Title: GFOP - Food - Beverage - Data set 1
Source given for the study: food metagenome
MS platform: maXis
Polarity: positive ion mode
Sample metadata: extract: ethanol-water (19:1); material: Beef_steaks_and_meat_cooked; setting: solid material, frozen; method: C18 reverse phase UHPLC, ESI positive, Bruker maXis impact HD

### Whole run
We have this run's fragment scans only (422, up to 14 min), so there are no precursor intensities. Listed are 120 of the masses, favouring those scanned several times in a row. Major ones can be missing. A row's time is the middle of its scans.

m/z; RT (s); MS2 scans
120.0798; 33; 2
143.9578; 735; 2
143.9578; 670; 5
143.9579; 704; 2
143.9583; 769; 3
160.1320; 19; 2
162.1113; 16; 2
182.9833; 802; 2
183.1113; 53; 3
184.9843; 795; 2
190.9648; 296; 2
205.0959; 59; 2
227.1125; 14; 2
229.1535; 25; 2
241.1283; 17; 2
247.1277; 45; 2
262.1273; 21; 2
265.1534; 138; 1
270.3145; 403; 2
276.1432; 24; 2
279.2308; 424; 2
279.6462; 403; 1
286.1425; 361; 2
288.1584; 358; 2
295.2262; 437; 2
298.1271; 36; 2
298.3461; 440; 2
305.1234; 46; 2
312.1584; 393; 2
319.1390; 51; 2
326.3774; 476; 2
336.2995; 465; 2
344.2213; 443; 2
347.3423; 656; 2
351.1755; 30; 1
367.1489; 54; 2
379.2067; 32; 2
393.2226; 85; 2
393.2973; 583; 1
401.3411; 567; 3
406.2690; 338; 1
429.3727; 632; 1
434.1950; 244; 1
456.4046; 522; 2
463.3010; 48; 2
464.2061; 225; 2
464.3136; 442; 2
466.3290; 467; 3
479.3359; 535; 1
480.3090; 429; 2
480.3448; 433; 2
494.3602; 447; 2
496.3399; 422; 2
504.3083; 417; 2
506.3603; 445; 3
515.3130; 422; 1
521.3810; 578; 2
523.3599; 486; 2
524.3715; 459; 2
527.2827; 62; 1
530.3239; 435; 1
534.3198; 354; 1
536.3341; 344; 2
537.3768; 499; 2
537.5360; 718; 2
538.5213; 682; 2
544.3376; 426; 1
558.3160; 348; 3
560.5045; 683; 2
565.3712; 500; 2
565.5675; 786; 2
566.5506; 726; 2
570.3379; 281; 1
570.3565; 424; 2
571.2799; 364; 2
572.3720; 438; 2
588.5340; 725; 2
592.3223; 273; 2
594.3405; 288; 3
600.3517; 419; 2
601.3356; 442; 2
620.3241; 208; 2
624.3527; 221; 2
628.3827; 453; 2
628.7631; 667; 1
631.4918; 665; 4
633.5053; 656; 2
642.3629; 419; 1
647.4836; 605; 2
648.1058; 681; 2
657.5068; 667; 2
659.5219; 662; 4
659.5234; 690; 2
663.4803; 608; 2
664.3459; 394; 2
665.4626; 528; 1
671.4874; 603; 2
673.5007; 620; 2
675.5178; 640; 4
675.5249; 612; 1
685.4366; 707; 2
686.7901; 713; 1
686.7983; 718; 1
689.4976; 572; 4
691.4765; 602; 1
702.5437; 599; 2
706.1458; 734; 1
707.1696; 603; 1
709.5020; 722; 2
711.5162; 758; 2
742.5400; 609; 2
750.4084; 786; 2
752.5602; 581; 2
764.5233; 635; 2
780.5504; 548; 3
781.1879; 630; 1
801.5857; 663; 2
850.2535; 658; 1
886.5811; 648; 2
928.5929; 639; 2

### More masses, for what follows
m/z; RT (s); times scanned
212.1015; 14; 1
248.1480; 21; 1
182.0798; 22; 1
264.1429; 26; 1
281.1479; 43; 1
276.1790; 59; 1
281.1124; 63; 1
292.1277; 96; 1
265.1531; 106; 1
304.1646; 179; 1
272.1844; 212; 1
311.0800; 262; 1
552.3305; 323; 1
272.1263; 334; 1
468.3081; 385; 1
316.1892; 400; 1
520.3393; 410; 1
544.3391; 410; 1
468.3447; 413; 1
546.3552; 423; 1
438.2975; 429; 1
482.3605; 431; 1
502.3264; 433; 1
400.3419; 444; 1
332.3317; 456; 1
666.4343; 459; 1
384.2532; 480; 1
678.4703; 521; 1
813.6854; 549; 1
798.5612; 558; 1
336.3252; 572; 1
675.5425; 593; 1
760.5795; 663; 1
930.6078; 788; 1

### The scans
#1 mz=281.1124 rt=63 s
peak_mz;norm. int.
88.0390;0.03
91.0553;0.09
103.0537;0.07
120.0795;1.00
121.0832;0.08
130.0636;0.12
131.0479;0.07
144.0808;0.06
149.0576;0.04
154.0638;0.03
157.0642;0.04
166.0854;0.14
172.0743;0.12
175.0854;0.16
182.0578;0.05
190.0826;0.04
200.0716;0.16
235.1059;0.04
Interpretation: Asp-Phe, C13H16N2O5, [M+H]+, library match (level 2). SMILES NC(CC(=O)O)C(O)=NC(Cc1ccccc1)C(=O)O.
Peaks: 88.0390 C3H6NO2+; 91.0553 C7H7+ benzyl/tropylium; 103.0537 C8H7+; 120.0795 C8H10N+ phenylalanine immonium; 130.0636 C9H8N+; 131.0479 C9H7O+; 144.0808 C10H10N+; 149.0576 C9H9O2+ (*C(Cc1ccccc1)C(=O)O); 157.0642 C11H9O+; 166.0854 C9H12NO2+; 172.0743 C11H10NO+; 175.0854 C10H11N2O+; 182.0578 C12H8NO+; 235.1059 C12H15N2O3+ (loss of CH2O2)

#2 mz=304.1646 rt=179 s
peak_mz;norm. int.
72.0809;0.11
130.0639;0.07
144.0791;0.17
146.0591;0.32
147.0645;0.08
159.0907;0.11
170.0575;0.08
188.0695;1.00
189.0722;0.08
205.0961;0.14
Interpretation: [M+H]+ of C16H21N3O3. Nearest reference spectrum Val-trp, CC(C)C(N)C(=O)NC(Cc1c[nH]c2ccccc12)C(=O)O; the fit is partial, so an isomer is as likely.
Peaks: 72.0809 C4H10N+; 130.0639 C9H8N+; 144.0791 C10H10N+; 146.0591 C9H8NO+; 159.0907 C10H11N2+; 170.0575 C11H8NO+; 188.0695 C11H10NO2+; 205.0961 C11H13N2O2+ (loss of C5H9NO)

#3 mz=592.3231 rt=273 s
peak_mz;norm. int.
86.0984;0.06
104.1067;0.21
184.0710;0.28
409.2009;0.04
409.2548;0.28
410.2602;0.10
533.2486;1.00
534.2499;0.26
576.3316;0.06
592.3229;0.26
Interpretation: A weak lead: LPC 18:1;O3, C26H52NO10P, [M+Na]+. This ion alone may not settle the call.
Peaks: 104.1067 C5H14NO+; 533.2486 C23H43NaO10P+ (loss of C3H9N); 592.3229 precursor

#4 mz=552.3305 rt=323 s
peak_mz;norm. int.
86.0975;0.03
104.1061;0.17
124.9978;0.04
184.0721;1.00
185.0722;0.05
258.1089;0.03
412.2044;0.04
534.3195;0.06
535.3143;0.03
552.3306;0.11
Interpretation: A weak lead: LPC 18:2;O2, C26H50NO9P, [M+H]+.
Peaks: 104.1061 C5H14NO+; 124.9978 C2H6O4P+; 412.2044 C17H35NO8P+; 534.3195 C26H49NO8P+ (loss of H2O); 552.3306 precursor

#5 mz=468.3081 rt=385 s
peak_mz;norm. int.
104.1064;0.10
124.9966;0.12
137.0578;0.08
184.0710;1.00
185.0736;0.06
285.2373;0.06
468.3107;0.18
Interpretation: Lipid: LPC 14:0 (C22H46NO7P, [M+H]+).
Peaks: 104.1064 C5H14NO+; 137.0578 C8H9O2+; 468.3107 precursor

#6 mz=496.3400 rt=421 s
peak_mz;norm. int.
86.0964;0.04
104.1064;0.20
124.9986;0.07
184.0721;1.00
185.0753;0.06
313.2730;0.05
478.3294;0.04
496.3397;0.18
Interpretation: Level 3: LPC 16:0 | C24H50NO7P | [M+H]+. The spectrum gives chain length, not branching or attachment site.
Peaks: 104.1064 C5H14NO+; 124.9986 C2H6O4P+; 313.2730 C19H37O3+; 478.3294 C24H49NO6P+ (loss of H2O); 496.3397 precursor

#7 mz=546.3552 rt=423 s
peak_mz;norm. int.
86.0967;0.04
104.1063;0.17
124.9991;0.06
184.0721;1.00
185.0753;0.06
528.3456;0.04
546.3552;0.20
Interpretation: LPC 20:3, C28H52NO7P, [M+H]+; lysophosphatidylcholine by its class-specific fragments. The chain is known only by its carbons and double bonds.
Peaks: 104.1063 C5H14NO+; 124.9991 C2H6O4P+; 546.3552 precursor

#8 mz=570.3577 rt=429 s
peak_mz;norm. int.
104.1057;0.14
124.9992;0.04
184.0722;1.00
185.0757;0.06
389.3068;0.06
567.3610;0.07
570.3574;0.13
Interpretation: Level 3: LPC 22:5 | C30H52NO7P | [M+H]+. The chain is known only by its carbons and double bonds.
Peaks: 104.1057 C5H14NO+; 124.9992 C2H6O4P+; 570.3574 precursor

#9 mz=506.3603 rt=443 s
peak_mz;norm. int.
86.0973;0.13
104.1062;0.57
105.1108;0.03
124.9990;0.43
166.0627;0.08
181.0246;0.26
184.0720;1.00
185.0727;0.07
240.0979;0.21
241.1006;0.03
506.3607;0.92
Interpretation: A weak lead: LPC O-18:2, C26H52NO6P, [M+H]+.
Peaks: 86.0973 C5H12N+; 104.1062 C5H14NO+; 124.9990 C2H6O4P+; 181.0246 C5H10O5P+; 506.3607 precursor

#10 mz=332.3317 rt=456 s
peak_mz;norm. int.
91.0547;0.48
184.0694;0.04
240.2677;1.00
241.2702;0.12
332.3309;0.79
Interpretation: [M]+ of C23H42N: Benzyl-dimethyl-tetradecylammonium, CCCCCCCCCCCCCC[N+](C)(C)Cc1ccccc1, or an isomer much like it.
Peaks: 91.0547 C7H7+; 240.2677 C16H34N+ (loss of C7H8); 332.3309 precursor

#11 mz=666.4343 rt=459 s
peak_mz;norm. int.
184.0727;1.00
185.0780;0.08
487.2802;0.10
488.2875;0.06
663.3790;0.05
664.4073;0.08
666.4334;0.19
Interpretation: A weak lead: PC 25:1;O2, C33H64NO10P, [M+H]+.

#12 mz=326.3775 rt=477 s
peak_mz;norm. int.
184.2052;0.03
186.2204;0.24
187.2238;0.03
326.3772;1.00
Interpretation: [M]+ of C22H48N: Didecyl-dimethylammonium, CCCCCCCCCC[N+](C)(C)CCCCCCCCCC, or an isomer much like it.
Peaks: 184.2052 C12H26N+; 186.2204 C12H28N+; 326.3772 precursor

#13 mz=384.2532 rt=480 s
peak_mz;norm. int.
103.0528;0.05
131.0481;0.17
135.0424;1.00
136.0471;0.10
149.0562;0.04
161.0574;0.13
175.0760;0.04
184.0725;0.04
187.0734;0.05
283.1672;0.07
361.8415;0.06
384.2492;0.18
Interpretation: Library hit: guineensine; C24H33NO3; [M+H]+; CC(C)CNC(=O)C=CC=CCCCCCCC=Cc1ccc2c(c1)OCO2. Chain isomers are possible.
Peaks: 103.0528 C8H7+; 131.0481 C9H7O+; 135.0424 C8H7O2+; 161.0574 C10H9O2+; 175.0760 C11H11O2+; 187.0734 C12H11O2+; 283.1672 C19H23O2+; 384.2492 precursor

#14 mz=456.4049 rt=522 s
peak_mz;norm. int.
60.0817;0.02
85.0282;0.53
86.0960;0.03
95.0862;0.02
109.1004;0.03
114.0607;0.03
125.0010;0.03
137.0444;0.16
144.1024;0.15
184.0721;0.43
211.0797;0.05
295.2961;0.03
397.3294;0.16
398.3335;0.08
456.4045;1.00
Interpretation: Lipid: CAR 20:0 (C27H53NO4, [M+H]+). Branching and the place of the chain on the backbone are not determined.
Peaks: 60.0817 C3H10N+; 85.0282 C4H5O2+; 86.0960 C5H12N+; 109.1004 C8H13+; 144.1024 C7H14NO2+; 295.2961 C20H39O+; 397.3294 C24H45O4+ (loss of C3H9N); 456.4045 precursor

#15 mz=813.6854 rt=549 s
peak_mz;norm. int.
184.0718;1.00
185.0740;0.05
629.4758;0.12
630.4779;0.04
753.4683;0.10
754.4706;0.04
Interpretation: [M+H]+ of SM 42:2;O2, C47H93N2O6P (rule-based lipid annotation).

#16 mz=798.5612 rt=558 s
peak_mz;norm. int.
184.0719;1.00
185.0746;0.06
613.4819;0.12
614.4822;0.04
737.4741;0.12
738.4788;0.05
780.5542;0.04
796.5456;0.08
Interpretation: Probably PC 36:4;O, C44H80NO9P, as [M+H]+.
Peaks: 780.5542 C44H79NO8P+ (loss of H2O)

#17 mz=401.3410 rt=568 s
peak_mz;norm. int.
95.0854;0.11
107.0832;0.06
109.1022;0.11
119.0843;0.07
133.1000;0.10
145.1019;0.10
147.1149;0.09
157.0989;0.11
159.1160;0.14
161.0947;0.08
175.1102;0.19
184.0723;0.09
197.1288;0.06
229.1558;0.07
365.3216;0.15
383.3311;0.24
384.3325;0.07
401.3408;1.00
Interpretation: [M+H]+ of C27H44O2. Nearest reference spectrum 7-Oxocholesterol, CC(C)CCCC(C)C1CCC2C3C(=O)C=C4CC(O)CCC4(C)C3CCC12C; the fit is partial, so an isomer is as likely. Ambiguous: Calcidiol (C=C1CCC(O)CC1=CC=C1CCCC2(C)C1CCC2C(C)CCCC(C)(C)O) fits too.
Peaks: 95.0854 C7H11+; 107.0832 C8H11+; 109.1022 C8H13+; 119.0843 C9H11+; 133.1000 C10H13+; 145.1019 C11H13+; 147.1149 C11H15+; 157.0989 C12H13+; 159.1160 C12H15+; 161.0947 C11H13O+; 175.1102 C12H15O+; 229.1558 C16H21O+; 365.3216 C27H41+ (loss of 2 H2O); 383.3311 C27H43O+ (loss of H2O); 401.3408 precursor

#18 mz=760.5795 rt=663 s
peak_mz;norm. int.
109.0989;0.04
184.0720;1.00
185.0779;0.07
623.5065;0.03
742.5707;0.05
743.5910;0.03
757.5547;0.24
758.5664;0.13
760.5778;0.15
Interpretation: [M+H]+ of PC 34:1, C42H82NO8P (rule-based lipid annotation). Only the total of carbons and double bonds is known.
Peaks: 742.5707 C42H81NO7P+ (loss of H2O); 760.5778 precursor

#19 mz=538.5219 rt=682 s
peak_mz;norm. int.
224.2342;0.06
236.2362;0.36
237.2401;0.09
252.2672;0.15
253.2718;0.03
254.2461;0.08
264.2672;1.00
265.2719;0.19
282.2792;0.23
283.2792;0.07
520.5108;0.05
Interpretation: C34H67NO3, [M+H]+: Cer 34:1;O2 or an isomer (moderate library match).
Peaks: 252.2672 C17H34N+; 264.2672 C18H34N+; 282.2792 C18H36NO+; 520.5108 C34H66NO2+ (loss of H2O)

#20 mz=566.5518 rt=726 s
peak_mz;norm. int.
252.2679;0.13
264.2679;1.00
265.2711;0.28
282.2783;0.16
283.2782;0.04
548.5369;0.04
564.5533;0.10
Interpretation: Lipid: Cer 18:1;O2/18:0 (C36H71NO3, [M+H]+). Double-bond positions are not determined.
Peaks: 252.2679 C17H34N+; 264.2679 C18H34N+; 282.2783 C18H36NO+; 548.5369 C36H70NO2+ (loss of H2O)

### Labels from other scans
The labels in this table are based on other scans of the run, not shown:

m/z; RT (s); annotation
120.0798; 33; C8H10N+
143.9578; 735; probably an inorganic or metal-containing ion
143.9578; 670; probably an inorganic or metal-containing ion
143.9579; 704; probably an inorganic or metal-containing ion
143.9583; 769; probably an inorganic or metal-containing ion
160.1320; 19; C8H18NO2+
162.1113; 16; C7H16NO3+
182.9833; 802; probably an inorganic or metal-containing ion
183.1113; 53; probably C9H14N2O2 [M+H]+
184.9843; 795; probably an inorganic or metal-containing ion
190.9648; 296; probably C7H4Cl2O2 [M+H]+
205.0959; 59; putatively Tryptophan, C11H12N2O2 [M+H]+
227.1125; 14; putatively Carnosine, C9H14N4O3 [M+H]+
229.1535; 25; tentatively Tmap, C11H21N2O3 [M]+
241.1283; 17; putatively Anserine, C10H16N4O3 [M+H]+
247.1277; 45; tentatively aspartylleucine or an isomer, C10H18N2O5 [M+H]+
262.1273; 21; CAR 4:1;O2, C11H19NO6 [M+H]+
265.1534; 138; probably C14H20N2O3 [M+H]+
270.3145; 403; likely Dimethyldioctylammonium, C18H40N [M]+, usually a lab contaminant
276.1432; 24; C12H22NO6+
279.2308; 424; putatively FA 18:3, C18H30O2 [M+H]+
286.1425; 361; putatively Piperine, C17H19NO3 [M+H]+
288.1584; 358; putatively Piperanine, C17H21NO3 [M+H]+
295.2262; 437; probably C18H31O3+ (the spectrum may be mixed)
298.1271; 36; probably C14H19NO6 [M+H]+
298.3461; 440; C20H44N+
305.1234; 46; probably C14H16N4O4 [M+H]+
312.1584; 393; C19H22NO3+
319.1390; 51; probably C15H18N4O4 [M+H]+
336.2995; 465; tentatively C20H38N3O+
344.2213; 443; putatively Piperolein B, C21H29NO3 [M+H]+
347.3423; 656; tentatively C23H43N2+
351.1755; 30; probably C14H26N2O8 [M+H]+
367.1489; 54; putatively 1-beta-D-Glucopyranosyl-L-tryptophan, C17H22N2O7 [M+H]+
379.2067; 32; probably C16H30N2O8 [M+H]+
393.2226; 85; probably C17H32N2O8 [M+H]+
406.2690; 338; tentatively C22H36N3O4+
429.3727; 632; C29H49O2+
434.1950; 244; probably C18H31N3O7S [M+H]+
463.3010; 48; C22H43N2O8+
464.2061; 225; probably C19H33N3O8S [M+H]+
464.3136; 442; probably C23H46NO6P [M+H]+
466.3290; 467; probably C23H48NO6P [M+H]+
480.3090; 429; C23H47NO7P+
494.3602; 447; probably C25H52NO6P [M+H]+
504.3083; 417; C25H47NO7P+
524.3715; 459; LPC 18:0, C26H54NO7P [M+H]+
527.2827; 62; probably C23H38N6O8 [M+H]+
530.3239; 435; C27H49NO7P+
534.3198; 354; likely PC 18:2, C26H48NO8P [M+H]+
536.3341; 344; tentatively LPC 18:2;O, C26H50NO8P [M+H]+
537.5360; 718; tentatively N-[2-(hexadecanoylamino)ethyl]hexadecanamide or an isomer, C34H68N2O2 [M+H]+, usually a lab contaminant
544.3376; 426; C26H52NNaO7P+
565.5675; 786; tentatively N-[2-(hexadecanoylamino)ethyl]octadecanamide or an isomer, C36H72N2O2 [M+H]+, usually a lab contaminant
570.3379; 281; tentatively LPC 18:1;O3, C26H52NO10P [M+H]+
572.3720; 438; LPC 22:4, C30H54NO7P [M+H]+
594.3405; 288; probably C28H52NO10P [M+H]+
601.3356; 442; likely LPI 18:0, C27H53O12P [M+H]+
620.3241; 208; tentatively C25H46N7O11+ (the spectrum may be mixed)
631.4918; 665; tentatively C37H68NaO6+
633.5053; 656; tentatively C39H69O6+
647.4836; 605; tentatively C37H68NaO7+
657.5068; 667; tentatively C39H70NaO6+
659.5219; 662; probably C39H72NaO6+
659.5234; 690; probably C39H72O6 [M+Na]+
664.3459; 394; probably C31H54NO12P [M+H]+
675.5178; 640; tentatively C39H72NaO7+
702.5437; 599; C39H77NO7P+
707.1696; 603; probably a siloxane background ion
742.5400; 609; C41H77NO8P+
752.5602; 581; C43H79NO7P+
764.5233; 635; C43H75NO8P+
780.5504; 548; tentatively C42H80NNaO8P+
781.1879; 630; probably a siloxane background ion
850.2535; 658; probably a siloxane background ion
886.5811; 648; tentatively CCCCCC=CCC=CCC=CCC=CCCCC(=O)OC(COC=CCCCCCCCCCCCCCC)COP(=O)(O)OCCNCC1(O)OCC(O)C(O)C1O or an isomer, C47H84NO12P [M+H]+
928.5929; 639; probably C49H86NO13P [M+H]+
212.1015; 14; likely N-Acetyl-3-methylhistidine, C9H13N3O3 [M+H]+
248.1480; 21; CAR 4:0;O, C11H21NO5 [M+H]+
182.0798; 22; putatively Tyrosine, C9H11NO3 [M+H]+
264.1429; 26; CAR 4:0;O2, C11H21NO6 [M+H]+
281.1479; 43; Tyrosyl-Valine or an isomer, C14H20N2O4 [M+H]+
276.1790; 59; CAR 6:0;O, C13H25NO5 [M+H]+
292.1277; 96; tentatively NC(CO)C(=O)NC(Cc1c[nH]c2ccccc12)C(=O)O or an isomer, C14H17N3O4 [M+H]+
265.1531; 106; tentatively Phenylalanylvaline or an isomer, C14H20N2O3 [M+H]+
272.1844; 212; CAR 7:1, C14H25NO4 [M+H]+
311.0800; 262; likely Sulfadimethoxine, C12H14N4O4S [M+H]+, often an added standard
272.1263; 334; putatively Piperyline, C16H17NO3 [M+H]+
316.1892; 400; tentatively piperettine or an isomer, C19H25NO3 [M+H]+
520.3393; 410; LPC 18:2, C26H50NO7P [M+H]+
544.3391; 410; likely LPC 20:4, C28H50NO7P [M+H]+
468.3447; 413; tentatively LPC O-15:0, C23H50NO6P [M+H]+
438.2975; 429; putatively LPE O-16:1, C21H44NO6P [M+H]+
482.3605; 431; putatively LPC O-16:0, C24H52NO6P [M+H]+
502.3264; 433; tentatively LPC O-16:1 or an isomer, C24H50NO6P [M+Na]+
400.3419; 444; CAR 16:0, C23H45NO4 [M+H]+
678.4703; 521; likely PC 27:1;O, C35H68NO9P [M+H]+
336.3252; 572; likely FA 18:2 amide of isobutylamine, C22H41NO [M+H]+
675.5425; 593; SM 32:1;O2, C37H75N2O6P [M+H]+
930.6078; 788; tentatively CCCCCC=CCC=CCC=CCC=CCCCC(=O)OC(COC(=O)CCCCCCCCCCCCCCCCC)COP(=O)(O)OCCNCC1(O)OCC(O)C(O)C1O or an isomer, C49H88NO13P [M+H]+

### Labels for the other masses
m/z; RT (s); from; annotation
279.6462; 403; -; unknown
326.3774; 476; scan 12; Didecyl-dimethylammonium or an isomer, C22H48N [M]+, usually a lab contaminant
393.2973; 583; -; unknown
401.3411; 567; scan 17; tentatively 7-Oxocholesterol or an isomer, C27H44O2 [M+H]+
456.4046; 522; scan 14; CAR 20:0, C27H53NO4 [M+H]+
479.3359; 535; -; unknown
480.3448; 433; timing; probably [M+H]+ of the molecule that gives 502.3264 (tentatively LPC O-16:1 or an isomer)
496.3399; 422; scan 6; LPC 16:0, C24H50NO7P [M+H]+
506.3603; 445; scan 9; tentatively LPC O-18:2, C26H52NO6P [M+H]+
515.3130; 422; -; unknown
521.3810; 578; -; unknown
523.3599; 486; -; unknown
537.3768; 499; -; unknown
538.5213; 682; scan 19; tentatively Cer 34:1;O2 or an isomer, C34H67NO3 [M+H]+
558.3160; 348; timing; probably [M+Na]+ of the molecule that gives 536.3341 (tentatively LPC 18:2;O)
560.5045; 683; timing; probably [M+Na]+ of the molecule that gives 538.5213 (tentatively Cer 34:1;O2 or an isomer)
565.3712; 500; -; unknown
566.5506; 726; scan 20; Cer 18:1;O2/18:0, C36H71NO3 [M+H]+
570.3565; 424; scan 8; LPC 22:5, C30H52NO7P [M+H]+
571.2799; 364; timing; probably [2M+H]+ of the molecule that gives 286.1425 (putatively Piperine)
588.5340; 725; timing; probably [M+Na]+ of the molecule that gives 566.5506 (Cer 18:1;O2/18:0)
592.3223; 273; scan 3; tentatively LPC 18:1;O3, C26H52NO10P [M+Na]+
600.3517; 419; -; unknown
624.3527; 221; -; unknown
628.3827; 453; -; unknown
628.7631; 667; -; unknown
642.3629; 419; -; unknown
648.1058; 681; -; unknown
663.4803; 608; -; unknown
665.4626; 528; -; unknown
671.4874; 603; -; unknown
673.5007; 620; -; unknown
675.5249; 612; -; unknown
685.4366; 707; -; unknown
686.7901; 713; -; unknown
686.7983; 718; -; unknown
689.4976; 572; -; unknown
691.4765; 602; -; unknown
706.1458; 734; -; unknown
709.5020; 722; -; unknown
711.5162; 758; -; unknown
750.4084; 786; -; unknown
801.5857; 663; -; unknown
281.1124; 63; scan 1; putatively Asp-Phe, C13H16N2O5 [M+H]+
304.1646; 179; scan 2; tentatively Val-trp or an isomer, C16H21N3O3 [M+H]+
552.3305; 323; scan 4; tentatively LPC 18:2;O2, C26H50NO9P [M+H]+
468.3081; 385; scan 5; LPC 14:0, C22H46NO7P [M+H]+
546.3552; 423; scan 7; LPC 20:3, C28H52NO7P [M+H]+
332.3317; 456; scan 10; Benzyl-dimethyl-tetradecylammonium or an isomer, C23H42N [M]+, usually a lab contaminant
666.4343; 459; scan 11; tentatively PC 25:1;O2, C33H64NO10P [M+H]+
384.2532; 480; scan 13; putatively guineensine or an isomer, C24H33NO3 [M+H]+
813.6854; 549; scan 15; SM 42:2;O2, C47H93N2O6P [M+H]+
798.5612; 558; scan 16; likely PC 36:4;O, C44H80NO9P [M+H]+
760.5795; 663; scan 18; PC 34:1, C42H82NO8P [M+H]+

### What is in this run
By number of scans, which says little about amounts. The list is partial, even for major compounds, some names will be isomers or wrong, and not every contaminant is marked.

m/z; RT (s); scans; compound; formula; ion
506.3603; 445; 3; tentatively LPC O-18:2; C26H52NO6P; [M+H]+
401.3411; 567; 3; tentatively 7-Oxocholesterol or an isomer; C27H44O2; [M+H]+
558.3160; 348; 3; tentatively LPC 18:2;O; C26H50NO8P; probably [M+Na]+
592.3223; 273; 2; tentatively LPC 18:1;O3; C26H52NO10P; [M+Na]+
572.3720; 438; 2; LPC 22:4; C30H54NO7P; [M+H]+
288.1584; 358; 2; putatively Piperanine; C17H21NO3; [M+H]+
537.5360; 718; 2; tentatively N-[2-(hexadecanoylamino)ethyl]hexadecanamide or an isomer, usually a lab contaminant; C34H68N2O2; [M+H]+
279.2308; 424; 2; putatively FA 18:3; C18H30O2; [M+H]+
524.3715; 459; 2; LPC 18:0; C26H54NO7P; [M+H]+
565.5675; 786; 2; tentatively N-[2-(hexadecanoylamino)ethyl]octadecanamide or an isomer, usually a lab contaminant; C36H72N2O2; [M+H]+
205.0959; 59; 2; putatively Tryptophan; C11H12N2O2; [M+H]+
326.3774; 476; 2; Didecyl-dimethylammonium or an isomer, usually a lab contaminant; C22H48N; [M]+
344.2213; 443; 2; putatively Piperolein B; C21H29NO3; [M+H]+
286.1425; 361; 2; putatively Piperine; C17H19NO3; [M+H]+
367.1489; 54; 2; putatively 1-beta-D-Glucopyranosyl-L-tryptophan; C17H22N2O7; [M+H]+
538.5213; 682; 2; tentatively Cer 34:1;O2 or an isomer; C34H67NO3; [M+H]+
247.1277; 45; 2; tentatively aspartylleucine or an isomer; C10H18N2O5; [M+H]+
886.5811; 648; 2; tentatively CCCCCC=CCC=CCC=CCC=CCCCC(=O)OC(COC=CCCCCCCCCCCCCCC)COP(=O)(O)OCCNCC1(O)OCC(O)C(O)C1O or an isomer; C47H84NO12P; [M+H]+
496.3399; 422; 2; LPC 16:0; C24H50NO7P; [M+H]+
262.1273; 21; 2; CAR 4:1;O2; C11H19NO6; [M+H]+
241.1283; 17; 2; putatively Anserine; C10H16N4O3; [M+H]+
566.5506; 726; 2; Cer 18:1;O2/18:0; C36H71NO3; [M+H]+
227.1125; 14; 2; putatively Carnosine; C9H14N4O3; [M+H]+
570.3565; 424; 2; LPC 22:5; C30H52NO7P; [M+H]+
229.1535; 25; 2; tentatively Tmap; C11H21N2O3; [M]+
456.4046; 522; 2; CAR 20:0; C27H53NO4; [M+H]+
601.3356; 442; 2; likely LPI 18:0; C27H53O12P; [M+H]+
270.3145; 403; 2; likely Dimethyldioctylammonium, usually a lab contaminant; C18H40N; [M]+
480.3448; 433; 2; tentatively LPC O-16:1 or an isomer; C24H50NO6P; probably [M+H]+
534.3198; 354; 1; likely PC 18:2; C26H48NO8P; [M+H]+
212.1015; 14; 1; likely N-Acetyl-3-methylhistidine; C9H13N3O3; [M+H]+
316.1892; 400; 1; tentatively piperettine or an isomer; C19H25NO3; [M+H]+
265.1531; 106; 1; tentatively Phenylalanylvaline or an isomer; C14H20N2O3; [M+H]+
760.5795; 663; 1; PC 34:1; C42H82NO8P; [M+H]+
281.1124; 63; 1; putatively Asp-Phe; C13H16N2O5; [M+H]+
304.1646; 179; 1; tentatively Val-trp or an isomer; C16H21N3O3; [M+H]+
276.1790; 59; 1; CAR 6:0;O; C13H25NO5; [M+H]+
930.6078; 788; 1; tentatively CCCCCC=CCC=CCC=CCC=CCCCC(=O)OC(COC(=O)CCCCCCCCCCCCCCCCC)COP(=O)(O)OCCNCC1(O)OCC(O)C(O)C1O or an isomer; C49H88NO13P; [M+H]+
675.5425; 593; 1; SM 32:1;O2; C37H75N2O6P; [M+H]+
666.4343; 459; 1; tentatively PC 25:1;O2; C33H64NO10P; [M+H]+
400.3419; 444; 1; CAR 16:0; C23H45NO4; [M+H]+
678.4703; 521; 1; likely PC 27:1;O; C35H68NO9P; [M+H]+
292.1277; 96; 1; tentatively NC(CO)C(=O)NC(Cc1c[nH]c2ccccc12)C(=O)O or an isomer; C14H17N3O4; [M+H]+
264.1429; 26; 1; CAR 4:0;O2; C11H21NO6; [M+H]+
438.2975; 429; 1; putatively LPE O-16:1; C21H44NO6P; [M+H]+
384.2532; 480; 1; putatively guineensine or an isomer; C24H33NO3; [M+H]+
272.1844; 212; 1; CAR 7:1; C14H25NO4; [M+H]+
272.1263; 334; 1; putatively Piperyline; C16H17NO3; [M+H]+
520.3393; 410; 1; LPC 18:2; C26H50NO7P; [M+H]+
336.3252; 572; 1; likely FA 18:2 amide of isobutylamine; C22H41NO; [M+H]+
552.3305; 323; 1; tentatively LPC 18:2;O2; C26H50NO9P; [M+H]+
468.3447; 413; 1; tentatively LPC O-15:0; C23H50NO6P; [M+H]+
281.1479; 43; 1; Tyrosyl-Valine or an isomer; C14H20N2O4; [M+H]+
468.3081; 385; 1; LPC 14:0; C22H46NO7P; [M+H]+
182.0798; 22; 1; putatively Tyrosine; C9H11NO3; [M+H]+
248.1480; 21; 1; CAR 4:0;O; C11H21NO5; [M+H]+
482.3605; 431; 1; putatively LPC O-16:0; C24H52NO6P; [M+H]+
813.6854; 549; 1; SM 42:2;O2; C47H93N2O6P; [M+H]+
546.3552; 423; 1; LPC 20:3; C28H52NO7P; [M+H]+
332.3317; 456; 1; Benzyl-dimethyl-tetradecylammonium or an isomer, usually a lab contaminant; C23H42N; [M]+
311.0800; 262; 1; likely Sulfadimethoxine, often an added standard; C12H14N4O4S; [M+H]+
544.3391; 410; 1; likely LPC 20:4; C28H50NO7P; [M+H]+
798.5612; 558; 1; likely PC 36:4;O; C44H80NO9P; [M+H]+